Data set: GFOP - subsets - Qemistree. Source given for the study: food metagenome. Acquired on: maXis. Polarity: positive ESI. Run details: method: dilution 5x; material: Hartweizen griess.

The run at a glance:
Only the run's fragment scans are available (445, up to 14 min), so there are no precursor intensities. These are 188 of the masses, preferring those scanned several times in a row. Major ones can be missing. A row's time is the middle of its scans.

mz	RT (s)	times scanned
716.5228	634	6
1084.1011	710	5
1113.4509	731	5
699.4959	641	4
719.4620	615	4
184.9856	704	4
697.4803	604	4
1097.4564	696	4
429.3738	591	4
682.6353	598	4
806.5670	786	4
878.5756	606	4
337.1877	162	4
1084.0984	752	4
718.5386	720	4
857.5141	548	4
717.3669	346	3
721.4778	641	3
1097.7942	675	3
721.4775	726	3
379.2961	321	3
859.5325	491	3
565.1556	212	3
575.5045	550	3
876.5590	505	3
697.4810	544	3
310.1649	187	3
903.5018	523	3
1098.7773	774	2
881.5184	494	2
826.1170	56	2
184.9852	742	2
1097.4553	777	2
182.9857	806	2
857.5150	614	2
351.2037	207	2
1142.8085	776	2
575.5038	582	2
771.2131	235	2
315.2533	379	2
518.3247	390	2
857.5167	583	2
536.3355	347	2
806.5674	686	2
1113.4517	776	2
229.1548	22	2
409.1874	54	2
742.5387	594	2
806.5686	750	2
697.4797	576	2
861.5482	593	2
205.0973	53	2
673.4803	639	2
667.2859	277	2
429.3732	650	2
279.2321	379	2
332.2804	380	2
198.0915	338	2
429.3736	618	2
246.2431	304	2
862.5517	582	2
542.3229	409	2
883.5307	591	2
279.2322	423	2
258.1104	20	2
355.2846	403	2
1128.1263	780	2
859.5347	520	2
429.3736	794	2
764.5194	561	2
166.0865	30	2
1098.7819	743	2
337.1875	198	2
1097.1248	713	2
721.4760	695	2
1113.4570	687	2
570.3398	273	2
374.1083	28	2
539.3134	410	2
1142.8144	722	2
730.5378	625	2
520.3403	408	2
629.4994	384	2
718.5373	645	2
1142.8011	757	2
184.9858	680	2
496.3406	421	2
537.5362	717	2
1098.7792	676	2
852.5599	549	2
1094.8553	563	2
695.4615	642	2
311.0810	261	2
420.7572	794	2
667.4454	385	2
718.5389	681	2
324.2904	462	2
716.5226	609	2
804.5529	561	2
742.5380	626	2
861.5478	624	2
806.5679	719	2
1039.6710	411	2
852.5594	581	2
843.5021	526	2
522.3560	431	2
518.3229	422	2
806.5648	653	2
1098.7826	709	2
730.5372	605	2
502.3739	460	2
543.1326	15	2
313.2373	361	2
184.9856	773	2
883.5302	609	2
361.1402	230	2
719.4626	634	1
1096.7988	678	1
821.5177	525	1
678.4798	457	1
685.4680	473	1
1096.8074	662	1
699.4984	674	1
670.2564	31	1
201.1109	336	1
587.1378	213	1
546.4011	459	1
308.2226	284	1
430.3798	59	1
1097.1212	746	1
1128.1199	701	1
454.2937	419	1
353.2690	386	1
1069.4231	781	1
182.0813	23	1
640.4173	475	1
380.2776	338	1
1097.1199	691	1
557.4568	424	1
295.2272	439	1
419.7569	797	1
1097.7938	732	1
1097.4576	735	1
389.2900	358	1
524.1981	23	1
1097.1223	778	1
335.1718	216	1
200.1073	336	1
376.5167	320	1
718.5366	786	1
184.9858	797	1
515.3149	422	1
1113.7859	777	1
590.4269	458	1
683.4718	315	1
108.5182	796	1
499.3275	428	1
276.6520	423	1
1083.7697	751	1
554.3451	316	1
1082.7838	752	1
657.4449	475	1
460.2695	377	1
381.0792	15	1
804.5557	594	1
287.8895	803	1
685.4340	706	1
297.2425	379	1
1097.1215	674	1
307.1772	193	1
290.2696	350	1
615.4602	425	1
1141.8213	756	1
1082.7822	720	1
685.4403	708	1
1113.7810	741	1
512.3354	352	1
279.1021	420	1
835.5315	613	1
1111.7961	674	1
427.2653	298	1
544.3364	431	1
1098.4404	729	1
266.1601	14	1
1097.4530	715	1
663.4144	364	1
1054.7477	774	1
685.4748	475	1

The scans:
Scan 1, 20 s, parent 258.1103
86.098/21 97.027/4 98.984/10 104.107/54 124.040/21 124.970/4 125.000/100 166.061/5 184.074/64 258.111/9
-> Level 2: Glycero-3-phosphocholine | C8H20NO6P | [M+H]+ | C[N+](C)(C)CCOP(=O)([O-])OCC(O)CO. Compound class: Glycerophospholipids.
Peak assignments:
- 98.984 H4O4P+ (loss of C8H17NO2)
- 104.107 C5H14NO+ choline
- 125.000 C2H6O4P+ (loss of C6H15NO2)
- 184.074 C5H15NO4P+ phosphocholine head group
- 258.111 precursor

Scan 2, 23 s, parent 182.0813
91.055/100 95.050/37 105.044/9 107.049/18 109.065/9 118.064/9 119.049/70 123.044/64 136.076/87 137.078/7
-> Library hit: Tyrosine; C9H11NO3; [M+H]+; NC(Cc1ccc(O)cc1)C(=O)O. Compound class: Organic acids and derivatives / Carboxylic acids and derivatives.
Peak assignments:
- 91.055 C7H7+ benzyl/tropylium
- 95.050 C6H7O+ (piece *c1ccc(O)cc1)
- 107.049 C7H7O+ hydroxybenzyl
- 109.065 C7H9O+ (piece *Cc1ccc(O)cc1)
- 119.049 C8H7O+ (loss of CH5NO2)
- 123.044 C7H7O2+ (loss of C2H5NO)
- 136.076 C8H10NO+ tyrosine immonium

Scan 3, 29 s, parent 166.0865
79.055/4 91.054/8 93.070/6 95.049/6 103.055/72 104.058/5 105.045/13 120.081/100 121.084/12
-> Phenylalanine, C9H11NO2, [M+H]+, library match (level 2). SMILES NC(Cc1ccccc1)C(=O)O. Belongs to Organic acids and derivatives > Carboxylic acids and derivatives.
Peak assignments:
- 79.055 C6H7+ (piece *c1ccccc1)
- 91.054 C7H7+ benzyl/tropylium
- 93.070 C7H9+ (piece *Cc1ccccc1)
- 95.049 C6H7O+ (loss of C3H5NO)
- 103.055 C8H7+ (loss of CH5NO2)
- 120.081 C8H10N+ phenylalanine immonium

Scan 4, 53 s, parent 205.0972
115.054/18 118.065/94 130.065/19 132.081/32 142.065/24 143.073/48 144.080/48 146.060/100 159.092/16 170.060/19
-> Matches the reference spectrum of Tryptophan. Formula C11H12N2O2, ion [M+H]+, structure NC(Cc1c[nH]c2ccccc12)C(=O)O. Class: Indoles and derivatives.
Peak assignments:
- 115.054 C9H7+ (loss of C2H6N2O2)
- 118.065 C8H8N+ (piece *c1c[nH]c2ccccc12)
- 130.065 C9H8N+ indolylmethyl (quinolinium)
- 132.081 C9H10N+ (piece *Cc1c[nH]c2ccccc12)
- 142.065 C10H8N+ (loss of CH5NO2)
- 143.073 C10H9N+•
- 144.080 C10H10N+ (loss of CH3NO2)
- 146.060 C9H8NO+ (loss of C2H5NO)
- 159.092 C10H11N2+ tryptophan immonium
- 170.060 C11H8NO+ (loss of H2O + NH3)

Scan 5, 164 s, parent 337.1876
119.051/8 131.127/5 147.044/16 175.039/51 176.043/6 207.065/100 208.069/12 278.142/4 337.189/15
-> Sinapoylagmatine, COc1cc(C=CC(=O)NCCCCN=C(N)N)cc(OC)c1O or a close isomer (C16H24N4O4, [M+H]+). Likely class: Cinnamic acids and derivatives.
Ranked candidates for C16H24N4O4 [M+H]+:
- 0.33 Sinapoylagmatine, COc1cc(C=CC(=O)NCCCCN=C(N)N)cc(OC)c1O
- 0.67 not listed
Peak assignments:
- 147.044 C9H7O2+ (loss of C7H18N4O2)
- 175.039 C10H7O3+ (loss of C6H18N4O)
- 207.065 C11H11O4+ (loss of C5H14N4)
- 337.189 precursor

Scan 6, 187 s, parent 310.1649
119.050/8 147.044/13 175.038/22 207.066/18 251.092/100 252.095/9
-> C16H24NO5, seen as [M]+. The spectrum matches Sinapine, COc1cc(C=CC(=O)OCC[N+](C)(C)C)cc(OC)c1O (MSI level 2). Class: Cinnamic acids and derivatives.
Peak assignments:
- 147.044 C9H7O2+ coumaroyl acylium
- 207.066 C11H11O4+ (piece *C(=O)C=Cc1cc(OC)c(O)c(OC)c1)
- 251.092 C13H15O5+ (piece *CCOC(=O)C=Cc1cc(OC)c(O)c(OC)c1)

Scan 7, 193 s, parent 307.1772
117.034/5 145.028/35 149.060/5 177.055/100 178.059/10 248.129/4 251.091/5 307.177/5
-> C15H22N4O3, [M+H]+: Feruloyl agmatine or an isomer (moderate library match). c1(OC)cc(C=CC(=O)NCCCCN=C(N)N)ccc1O. Belongs to Cinnamic acids and derivatives.
Peak assignments:
- 117.034 C8H5O+ (loss of C7H18N4O2)
- 149.060 C9H9O2+ (loss of C6H14N4O)
- 177.055 C10H9O3+ (loss of C5H14N4)
- 248.129 C14H18NO3+ (loss of CH5N3)
- 307.177 precursor

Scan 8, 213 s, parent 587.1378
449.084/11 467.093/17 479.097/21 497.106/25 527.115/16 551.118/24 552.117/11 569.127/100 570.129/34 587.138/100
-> Tentatively Schaftoside, O=c1cc(-c2ccc(O)cc2)oc2c(C3OCC(O)C(O)C3O)c(O)c(C3OC(CO)C(O)C(O)C3O)c(O)c12 (C26H28O14, [M+Na]+). Likely class: Flavonoids.
Ranked candidates for C26H28O14 [M+Na]+:
- 0.60 Schaftoside, O=c1cc(-c2ccc(O)cc2)oc2c(C3OCC(O)C(O)C3O)c(O)c(C3OC(CO)C(O)C(O)C3O)c(O)c12
- 0.11 Isoschaftoside, O=c1cc(-c2ccc(O)cc2)oc2c(C3OC(CO)C(O)C(O)C3O)c(O)c(C3OCC(O)C(O)C3O)c(O)c12
- 0.03 COc1ccc(-c2cc(=O)c3c(O)c(C4OCC(O)C(O)C4O)c(O)c(C4OCC(O)C(O)C4O)c3o2)cc1O
- 0.26 not listed
Peak assignments:
- 449.084 C22H18NaO9+ (loss of C4H10O5)
- 497.106 C23H22NaO11+ (loss of C3H6O3)
- 527.115 C24H24NaO12+ (loss of C2H4O2)
- 569.127 C26H26NaO13+ (loss of H2O)
- 587.138 precursor

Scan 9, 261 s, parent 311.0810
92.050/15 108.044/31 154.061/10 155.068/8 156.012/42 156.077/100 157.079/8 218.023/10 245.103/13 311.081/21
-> Likely Sulfadimethoxine, COc1cc(NS(=O)(=O)c2ccc(N)cc2)nc(OC)n1 (C12H14N4O4S, [M+H]+). Likely class: Benzene and substituted derivatives.
Ranked candidates for C12H14N4O4S [M+H]+:
- 0.79 Sulfadimethoxine, COc1cc(NS(=O)(=O)c2ccc(N)cc2)nc(OC)n1
- 0.09 sulphamoprine, COc1cc(OC)nc(NS(=O)(=O)c2ccc(N)cc2)n1
- 0.05 Sulfadoxine, COc1ncnc(NS(=O)(=O)c2ccc(N)cc2)c1OC
- 0.07 not listed
Peak assignments:
- 92.050 C6H6N+ (piece *c1ccc(N)cc1)
- 108.044 C6H6NO+
- 154.061 C6H8N3O2+ (piece *Nc1cc(OC)nc(OC)n1)
- 156.012 C6H6NO2S+ (piece *S(=O)(=O)c1ccc(N)cc1)
- 156.077 C6H10N3O2+ (piece *Nc1cc(OC)nc(OC)n1)
- 218.023 C6H8N3O4S+ (piece *S(=O)(=O)Nc1cc(OC)nc(OC)n1)
- 245.103 C12H13N4O2+ (loss of H2O2S)
- 311.081 precursor

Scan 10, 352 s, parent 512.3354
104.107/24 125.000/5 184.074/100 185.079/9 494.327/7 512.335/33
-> Tentatively the lipid LPC 16:0;O (C24H50NO8P, [M+H]+).
Peak assignments:
- 104.107 C5H14NO+
- 125.000 C2H6O4P+
- 184.074 C5H15NO4P+
- 512.335 precursor

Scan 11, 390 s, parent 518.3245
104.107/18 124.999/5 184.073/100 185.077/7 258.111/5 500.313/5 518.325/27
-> Lipid: LPC 18:3 (C26H48NO7P, [M+H]+).
Peak assignments:
- 104.107 C5H14NO+
- 124.999 C2H6O4P+
- 184.073 C5H15NO4P+
- 258.111 C8H21NO6P+
- 500.313 C26H47NO6P+ (loss of H2O)
- 518.325 precursor

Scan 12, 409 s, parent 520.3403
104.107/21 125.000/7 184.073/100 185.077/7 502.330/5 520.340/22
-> Fragments are those of a lysophosphatidylcholine. Mass fits LPC 18:2, C26H50NO7P, as [M+H]+.
Peak assignments:
- 104.107 C5H14NO+
- 125.000 C2H6O4P+
- 184.073 C5H15NO4P+
- 502.330 C26H49NO6P+ (loss of H2O)
- 520.340 precursor

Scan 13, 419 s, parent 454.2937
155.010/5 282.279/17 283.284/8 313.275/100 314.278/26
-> Lipid: LPE 16:0 (C21H44NO7P, [M+H]+).
Peak assignments:
- 155.010 C3H8O5P+
- 282.279 C18H36NO+ (loss of C3H9O6P)
- 313.275 C19H37O3+ (loss of C2H8NO4P)

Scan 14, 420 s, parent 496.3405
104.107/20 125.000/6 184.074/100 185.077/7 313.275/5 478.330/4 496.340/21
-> [M+H]+ of LPC 16:0, C24H50NO7P (rule-based lipid annotation).
Peak assignments:
- 104.107 C5H14NO+
- 125.000 C2H6O4P+
- 184.074 C5H15NO4P+
- 313.275 C19H37O3+ (loss of C5H14NO4P)
- 478.330 C24H49NO6P+ (loss of H2O)
- 496.340 precursor

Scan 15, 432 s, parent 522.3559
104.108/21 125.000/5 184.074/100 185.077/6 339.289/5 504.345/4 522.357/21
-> Level 3: LPC 18:1 | C26H52NO7P | [M+H]+.
Peak assignments:
- 104.108 C5H14NO+
- 125.000 C2H6O4P+
- 184.074 C5H15NO4P+
- 339.289 C21H39O3+ (loss of C5H14NO4P)
- 504.345 C26H51NO6P+ (loss of H2O)
- 522.357 precursor

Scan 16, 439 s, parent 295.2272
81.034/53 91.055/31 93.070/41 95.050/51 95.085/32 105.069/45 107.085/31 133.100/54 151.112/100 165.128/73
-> Likely the lipid FA 18:3;O (C18H30O3, [M+H]+).
Peak assignments:
- 81.034 C5H5O+
- 91.055 C7H7+
- 93.070 C7H9+
- 95.050 C6H7O+
- 95.085 C7H11+
- 107.085 C8H11+ (loss of C10H20O3)
- 151.112 C10H15O+ (loss of C8H16O2)
- 165.128 C11H17O+ (loss of C7H14O2)

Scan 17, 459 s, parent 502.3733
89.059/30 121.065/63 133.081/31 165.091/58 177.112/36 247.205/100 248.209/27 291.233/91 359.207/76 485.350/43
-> [M+NH4]+ of C27H48O7; a weak lead is CCCCCCCCCc1ccc(OCCOCCOCCOCCOCCOCCO)cc1 or something close to it. Likely class: Benzene and substituted derivatives.
Ranked candidates for C27H48O7 [M+NH4]+:
- 0.37 CCCCCCCCCc1ccc(OCCOCCOCCOCCOCCOCCO)cc1
- 0.29 CCCCCCC(C)(C)c1ccc(OCCOCCOCCOCCOCCOCCO)cc1
- 0.04 CCC(C)CCC(CC)c1ccc(OCCOCCOCCOCCOCCOCCO)cc1
- 0.30 not listed
Peak assignments:
- 121.065 C8H9O+
- 165.091 C10H13O2+
- 247.205 C17H27O+
- 359.207 C18H31O7+ (loss of C9H21N)
- 485.350 C27H49O7+ (loss of NH3)

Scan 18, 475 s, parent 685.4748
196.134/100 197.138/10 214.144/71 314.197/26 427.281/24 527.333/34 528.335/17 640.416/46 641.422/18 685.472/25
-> [M+NH4]+ of C35H61N3O9; a weak lead is Enniatin I, CCC(C)C1OC(=O)C(C(C)C)N(C)C(=O)C(C(C)C)OC(=O)C(C(C)C)N(C)C(=O)C(C(C)CC)OC(=O)C(C(C)C)N(C)C1=O or something close to it. Likely class: Peptidomimetics.
Peak assignments:
- 196.134 C11H18NO2+
- 214.144 C11H20NO3+
- 314.197 C16H28NO5+
- 427.281 C22H39N2O6+
- 527.333 C27H47N2O8+ (loss of C8H18N2O)
- 640.416 C33H58N3O9+ (loss of C2H7N)
- 685.472 precursor

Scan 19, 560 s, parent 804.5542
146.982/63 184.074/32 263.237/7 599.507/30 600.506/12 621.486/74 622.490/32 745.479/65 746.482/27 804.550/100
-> Tentatively the lipid PC 36:4 (C44H80NO8P, [M+Na]+).
Peak assignments:
- 146.982 C2H5NaO4P+
- 263.237 C18H31O+
- 599.507 C42H65NO+•
- 745.479 C41H71NaO8P+ (loss of C3H9N)
- 804.550 precursor

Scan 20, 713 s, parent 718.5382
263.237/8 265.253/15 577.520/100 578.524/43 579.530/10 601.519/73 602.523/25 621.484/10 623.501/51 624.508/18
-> Fragments are those of a phosphatidylethanolamine. Mass fits PE 34:1, C39H76NO8P, as [M+H]+.
Peak assignments:
- 263.237 C18H31O+
- 265.253 C18H33O+
- 577.520 C37H69O4+ (loss of C2H8NO4P)
- 621.484 C34H70O7P+ (loss of C5H7NO)
- 623.501 C34H72O7P+ (loss of C5H5NO)

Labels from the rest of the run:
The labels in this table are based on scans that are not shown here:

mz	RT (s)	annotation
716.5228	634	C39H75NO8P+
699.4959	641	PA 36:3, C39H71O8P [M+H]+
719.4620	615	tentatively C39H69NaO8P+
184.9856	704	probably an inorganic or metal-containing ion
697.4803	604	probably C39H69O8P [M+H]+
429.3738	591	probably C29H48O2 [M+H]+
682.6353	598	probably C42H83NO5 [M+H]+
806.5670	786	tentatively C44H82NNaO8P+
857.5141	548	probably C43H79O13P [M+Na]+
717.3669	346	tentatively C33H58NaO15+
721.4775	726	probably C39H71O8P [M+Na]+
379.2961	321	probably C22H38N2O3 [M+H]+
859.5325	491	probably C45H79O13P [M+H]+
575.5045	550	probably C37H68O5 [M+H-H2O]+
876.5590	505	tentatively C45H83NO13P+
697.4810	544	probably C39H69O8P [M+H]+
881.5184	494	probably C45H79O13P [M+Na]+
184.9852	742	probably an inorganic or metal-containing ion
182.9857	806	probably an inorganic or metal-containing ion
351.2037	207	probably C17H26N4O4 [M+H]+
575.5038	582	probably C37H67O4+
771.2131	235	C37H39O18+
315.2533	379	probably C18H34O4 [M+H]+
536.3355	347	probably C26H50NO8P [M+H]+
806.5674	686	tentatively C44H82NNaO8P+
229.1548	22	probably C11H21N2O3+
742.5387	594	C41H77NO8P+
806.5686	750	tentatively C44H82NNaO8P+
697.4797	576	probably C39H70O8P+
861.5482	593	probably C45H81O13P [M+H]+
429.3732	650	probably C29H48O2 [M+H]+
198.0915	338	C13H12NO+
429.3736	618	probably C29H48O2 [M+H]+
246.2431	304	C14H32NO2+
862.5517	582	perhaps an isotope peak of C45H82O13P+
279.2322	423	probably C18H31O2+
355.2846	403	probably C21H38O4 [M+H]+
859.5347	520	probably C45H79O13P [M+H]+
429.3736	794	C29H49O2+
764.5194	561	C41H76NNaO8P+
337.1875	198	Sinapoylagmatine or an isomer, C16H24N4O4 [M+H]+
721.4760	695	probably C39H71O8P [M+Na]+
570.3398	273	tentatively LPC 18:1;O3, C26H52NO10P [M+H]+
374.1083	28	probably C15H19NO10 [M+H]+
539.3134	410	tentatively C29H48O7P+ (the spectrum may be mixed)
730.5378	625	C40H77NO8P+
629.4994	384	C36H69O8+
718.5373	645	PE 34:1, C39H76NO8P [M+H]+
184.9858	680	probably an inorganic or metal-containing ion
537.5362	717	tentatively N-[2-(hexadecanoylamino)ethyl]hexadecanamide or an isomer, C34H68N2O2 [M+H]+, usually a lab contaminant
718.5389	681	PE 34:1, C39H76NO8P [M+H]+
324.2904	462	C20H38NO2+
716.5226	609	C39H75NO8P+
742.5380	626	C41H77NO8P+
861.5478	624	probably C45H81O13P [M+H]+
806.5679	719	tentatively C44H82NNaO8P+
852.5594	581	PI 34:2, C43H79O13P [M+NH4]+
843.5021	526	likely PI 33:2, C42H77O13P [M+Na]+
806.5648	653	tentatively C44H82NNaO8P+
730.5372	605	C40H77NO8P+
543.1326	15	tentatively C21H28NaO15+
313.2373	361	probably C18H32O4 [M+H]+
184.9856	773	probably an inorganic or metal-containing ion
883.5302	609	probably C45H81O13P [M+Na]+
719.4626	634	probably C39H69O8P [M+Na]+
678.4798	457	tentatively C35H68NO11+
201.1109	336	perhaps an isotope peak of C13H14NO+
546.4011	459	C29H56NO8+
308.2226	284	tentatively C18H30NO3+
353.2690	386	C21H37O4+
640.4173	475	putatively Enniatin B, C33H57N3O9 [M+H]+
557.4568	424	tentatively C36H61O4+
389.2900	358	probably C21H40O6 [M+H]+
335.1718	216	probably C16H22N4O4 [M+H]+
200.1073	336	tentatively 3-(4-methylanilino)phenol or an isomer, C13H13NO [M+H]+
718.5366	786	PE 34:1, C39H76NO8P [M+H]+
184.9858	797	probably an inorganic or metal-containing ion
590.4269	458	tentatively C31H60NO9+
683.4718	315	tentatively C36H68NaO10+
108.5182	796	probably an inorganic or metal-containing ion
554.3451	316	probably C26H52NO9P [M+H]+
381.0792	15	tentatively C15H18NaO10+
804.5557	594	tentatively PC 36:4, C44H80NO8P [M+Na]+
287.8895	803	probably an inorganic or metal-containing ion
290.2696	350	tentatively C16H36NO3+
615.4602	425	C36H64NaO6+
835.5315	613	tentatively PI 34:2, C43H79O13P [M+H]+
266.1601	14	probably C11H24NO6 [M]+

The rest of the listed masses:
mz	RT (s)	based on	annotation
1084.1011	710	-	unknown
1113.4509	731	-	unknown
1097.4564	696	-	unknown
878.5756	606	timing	probably [M+NH4]+ of the molecule that gives 883.5302 (C45H81O13P)
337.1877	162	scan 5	Sinapoylagmatine or an isomer, C16H24N4O4 [M+H]+
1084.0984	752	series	likely a PEG-type polymer or detergent, in a series with steps of C2H4O
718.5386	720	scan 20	PE 34:1, C39H76NO8P [M+H]+
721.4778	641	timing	probably [M+Na]+ of the molecule that gives 699.4959 (PA 36:3)
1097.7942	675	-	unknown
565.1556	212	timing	probably [M+H]+ of the molecule that gives 587.1378 (tentatively Schaftoside)
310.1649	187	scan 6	putatively Sinapine, C16H24NO5 [M]+
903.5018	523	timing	probably [M+2Na-H]+ of the molecule that gives 859.5347 (C45H79O13P)
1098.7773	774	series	likely a PEG-type polymer or detergent, in a series with steps of C2H4O
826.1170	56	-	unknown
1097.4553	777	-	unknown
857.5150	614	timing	probably [M+Na]+ of the molecule that gives 835.5315 (tentatively PI 34:2)
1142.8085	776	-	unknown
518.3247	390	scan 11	LPC 18:3, C26H48NO7P [M+H]+
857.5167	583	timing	probably [M+Na]+ of the molecule that gives 852.5594 (PI 34:2)
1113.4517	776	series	likely a PEG-type polymer or detergent, in a series with steps of C2H4O
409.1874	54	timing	probably [2M+H]+ of the molecule that gives 205.0973 (putatively Tryptophan)
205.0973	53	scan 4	putatively Tryptophan, C11H12N2O2 [M+H]+
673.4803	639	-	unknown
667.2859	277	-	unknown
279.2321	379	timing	probably [M+H-2H2O]+ of the molecule that gives 315.2533 (C18H34O4)
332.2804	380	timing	probably [M+NH4]+ of the molecule that gives 315.2533 (C18H34O4)
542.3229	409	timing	probably [M+Na]+ of the molecule that gives 520.3403 (LPC 18:2)
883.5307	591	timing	probably [M+Na]+ of the molecule that gives 861.5482 (C45H81O13P)
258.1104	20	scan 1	putatively Glycero-3-phosphocholine, C8H20NO6P [M+H]+
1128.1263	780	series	likely a PEG-type polymer or detergent, in a series with steps of C2H4O
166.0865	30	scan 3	putatively Phenylalanine, C9H11NO2 [M+H]+
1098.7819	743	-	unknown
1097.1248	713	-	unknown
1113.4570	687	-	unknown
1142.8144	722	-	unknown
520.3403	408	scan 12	LPC 18:2, C26H50NO7P [M+H]+
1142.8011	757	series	likely a PEG-type polymer or detergent, in a series with steps of C2H4O
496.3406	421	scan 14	LPC 16:0, C24H50NO7P [M+H]+
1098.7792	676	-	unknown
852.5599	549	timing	probably [M+NH4]+ of the molecule that gives 857.5141 (C43H79O13P)
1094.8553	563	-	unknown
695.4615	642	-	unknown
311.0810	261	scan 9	likely Sulfadimethoxine, C12H14N4O4S [M+H]+, often an added standard
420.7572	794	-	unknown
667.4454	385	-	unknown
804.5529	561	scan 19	tentatively PC 36:4, C44H80NO8P [M+Na]+
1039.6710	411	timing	probably [2M+H]+ of the molecule that gives 520.3403 (LPC 18:2)
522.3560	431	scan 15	LPC 18:1, C26H52NO7P [M+H]+
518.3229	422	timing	probably [M+Na]+ of the molecule that gives 496.3406 (LPC 16:0)
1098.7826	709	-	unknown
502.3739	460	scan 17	tentatively CCCCCCCCCc1ccc(OCCOCCOCCOCCOCCOCCO)cc1 or an isomer, C27H48O7 [M+NH4]+, usually a lab contaminant
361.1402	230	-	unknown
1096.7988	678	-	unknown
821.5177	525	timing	probably [M+H]+ of the molecule that gives 843.5021 (likely PI 33:2)
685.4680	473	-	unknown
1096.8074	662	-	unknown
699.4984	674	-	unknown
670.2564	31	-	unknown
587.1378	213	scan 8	tentatively Schaftoside, C26H28O14 [M+Na]+
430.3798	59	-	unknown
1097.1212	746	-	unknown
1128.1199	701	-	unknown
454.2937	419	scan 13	LPE 16:0, C21H44NO7P [M+H]+
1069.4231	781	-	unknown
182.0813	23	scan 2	putatively Tyrosine, C9H11NO3 [M+H]+
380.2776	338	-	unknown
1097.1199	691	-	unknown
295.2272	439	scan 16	likely FA 18:3;O, C18H30O3 [M+H]+
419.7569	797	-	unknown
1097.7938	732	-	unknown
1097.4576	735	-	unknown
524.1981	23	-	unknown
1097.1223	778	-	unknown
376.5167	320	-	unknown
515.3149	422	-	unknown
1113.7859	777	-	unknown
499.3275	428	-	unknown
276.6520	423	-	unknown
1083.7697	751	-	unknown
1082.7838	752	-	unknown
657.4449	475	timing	probably [M+NH4]+ of the molecule that gives 640.4173 (putatively Enniatin B)
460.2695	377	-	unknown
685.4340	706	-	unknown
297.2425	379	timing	probably [M+H-H2O]+ of the molecule that gives 315.2533 (C18H34O4)
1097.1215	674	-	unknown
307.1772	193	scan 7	tentatively Feruloyl agmatine or an isomer, C15H22N4O3 [M+H]+
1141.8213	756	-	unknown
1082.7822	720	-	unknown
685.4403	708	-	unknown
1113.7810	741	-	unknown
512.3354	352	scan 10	tentatively LPC 16:0;O, C24H50NO8P [M+H]+
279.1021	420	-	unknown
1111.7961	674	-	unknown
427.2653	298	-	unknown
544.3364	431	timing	probably [M+Na]+ of the molecule that gives 522.3560 (LPC 18:1)
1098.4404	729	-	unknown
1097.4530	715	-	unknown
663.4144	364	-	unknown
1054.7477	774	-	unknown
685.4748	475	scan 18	tentatively Enniatin I or an isomer, C35H61N3O9 [M+NH4]+

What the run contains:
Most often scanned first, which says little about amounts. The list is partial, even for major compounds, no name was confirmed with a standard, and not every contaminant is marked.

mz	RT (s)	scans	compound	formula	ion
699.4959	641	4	PA 36:3	C39H71O8P	[M+H]+
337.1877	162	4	Sinapoylagmatine or an isomer	C16H24N4O4	[M+H]+
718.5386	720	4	PE 34:1	C39H76NO8P	[M+H]+
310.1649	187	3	putatively Sinapine	C16H24NO5	[M]+
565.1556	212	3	tentatively Schaftoside	C26H28O14	probably [M+H]+
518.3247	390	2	LPC 18:3	C26H48NO7P	[M+H]+
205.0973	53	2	putatively Tryptophan	C11H12N2O2	[M+H]+
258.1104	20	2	putatively Glycero-3-phosphocholine	C8H20NO6P	[M+H]+
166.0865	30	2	putatively Phenylalanine	C9H11NO2	[M+H]+
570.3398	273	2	tentatively LPC 18:1;O3	C26H52NO10P	[M+H]+
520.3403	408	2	LPC 18:2	C26H50NO7P	[M+H]+
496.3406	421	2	LPC 16:0	C24H50NO7P	[M+H]+
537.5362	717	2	tentatively N-[2-(hexadecanoylamino)ethyl]hexadecanamide or an isomer, usually a lab contaminant	C34H68N2O2	[M+H]+
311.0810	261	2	likely Sulfadimethoxine, often an added standard	C12H14N4O4S	[M+H]+
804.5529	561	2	tentatively PC 36:4	C44H80NO8P	[M+Na]+
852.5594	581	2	PI 34:2	C43H79O13P	[M+NH4]+
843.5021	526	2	likely PI 33:2	C42H77O13P	[M+Na]+
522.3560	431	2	LPC 18:1	C26H52NO7P	[M+H]+
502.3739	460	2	tentatively CCCCCCCCCc1ccc(OCCOCCOCCOCCOCCOCCO)cc1 or an isomer, usually a lab contaminant	C27H48O7	[M+NH4]+
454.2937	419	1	LPE 16:0	C21H44NO7P	[M+H]+
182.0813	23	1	putatively Tyrosine	C9H11NO3	[M+H]+
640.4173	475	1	putatively Enniatin B	C33H57N3O9	[M+H]+
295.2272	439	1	likely FA 18:3;O	C18H30O3	[M+H]+
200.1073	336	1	tentatively 3-(4-methylanilino)phenol or an isomer	C13H13NO	[M+H]+
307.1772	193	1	tentatively Feruloyl agmatine or an isomer	C15H22N4O3	[M+H]+
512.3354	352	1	tentatively LPC 16:0;O	C24H50NO8P	[M+H]+
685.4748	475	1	tentatively Enniatin I or an isomer	C35H61N3O9	[M+NH4]+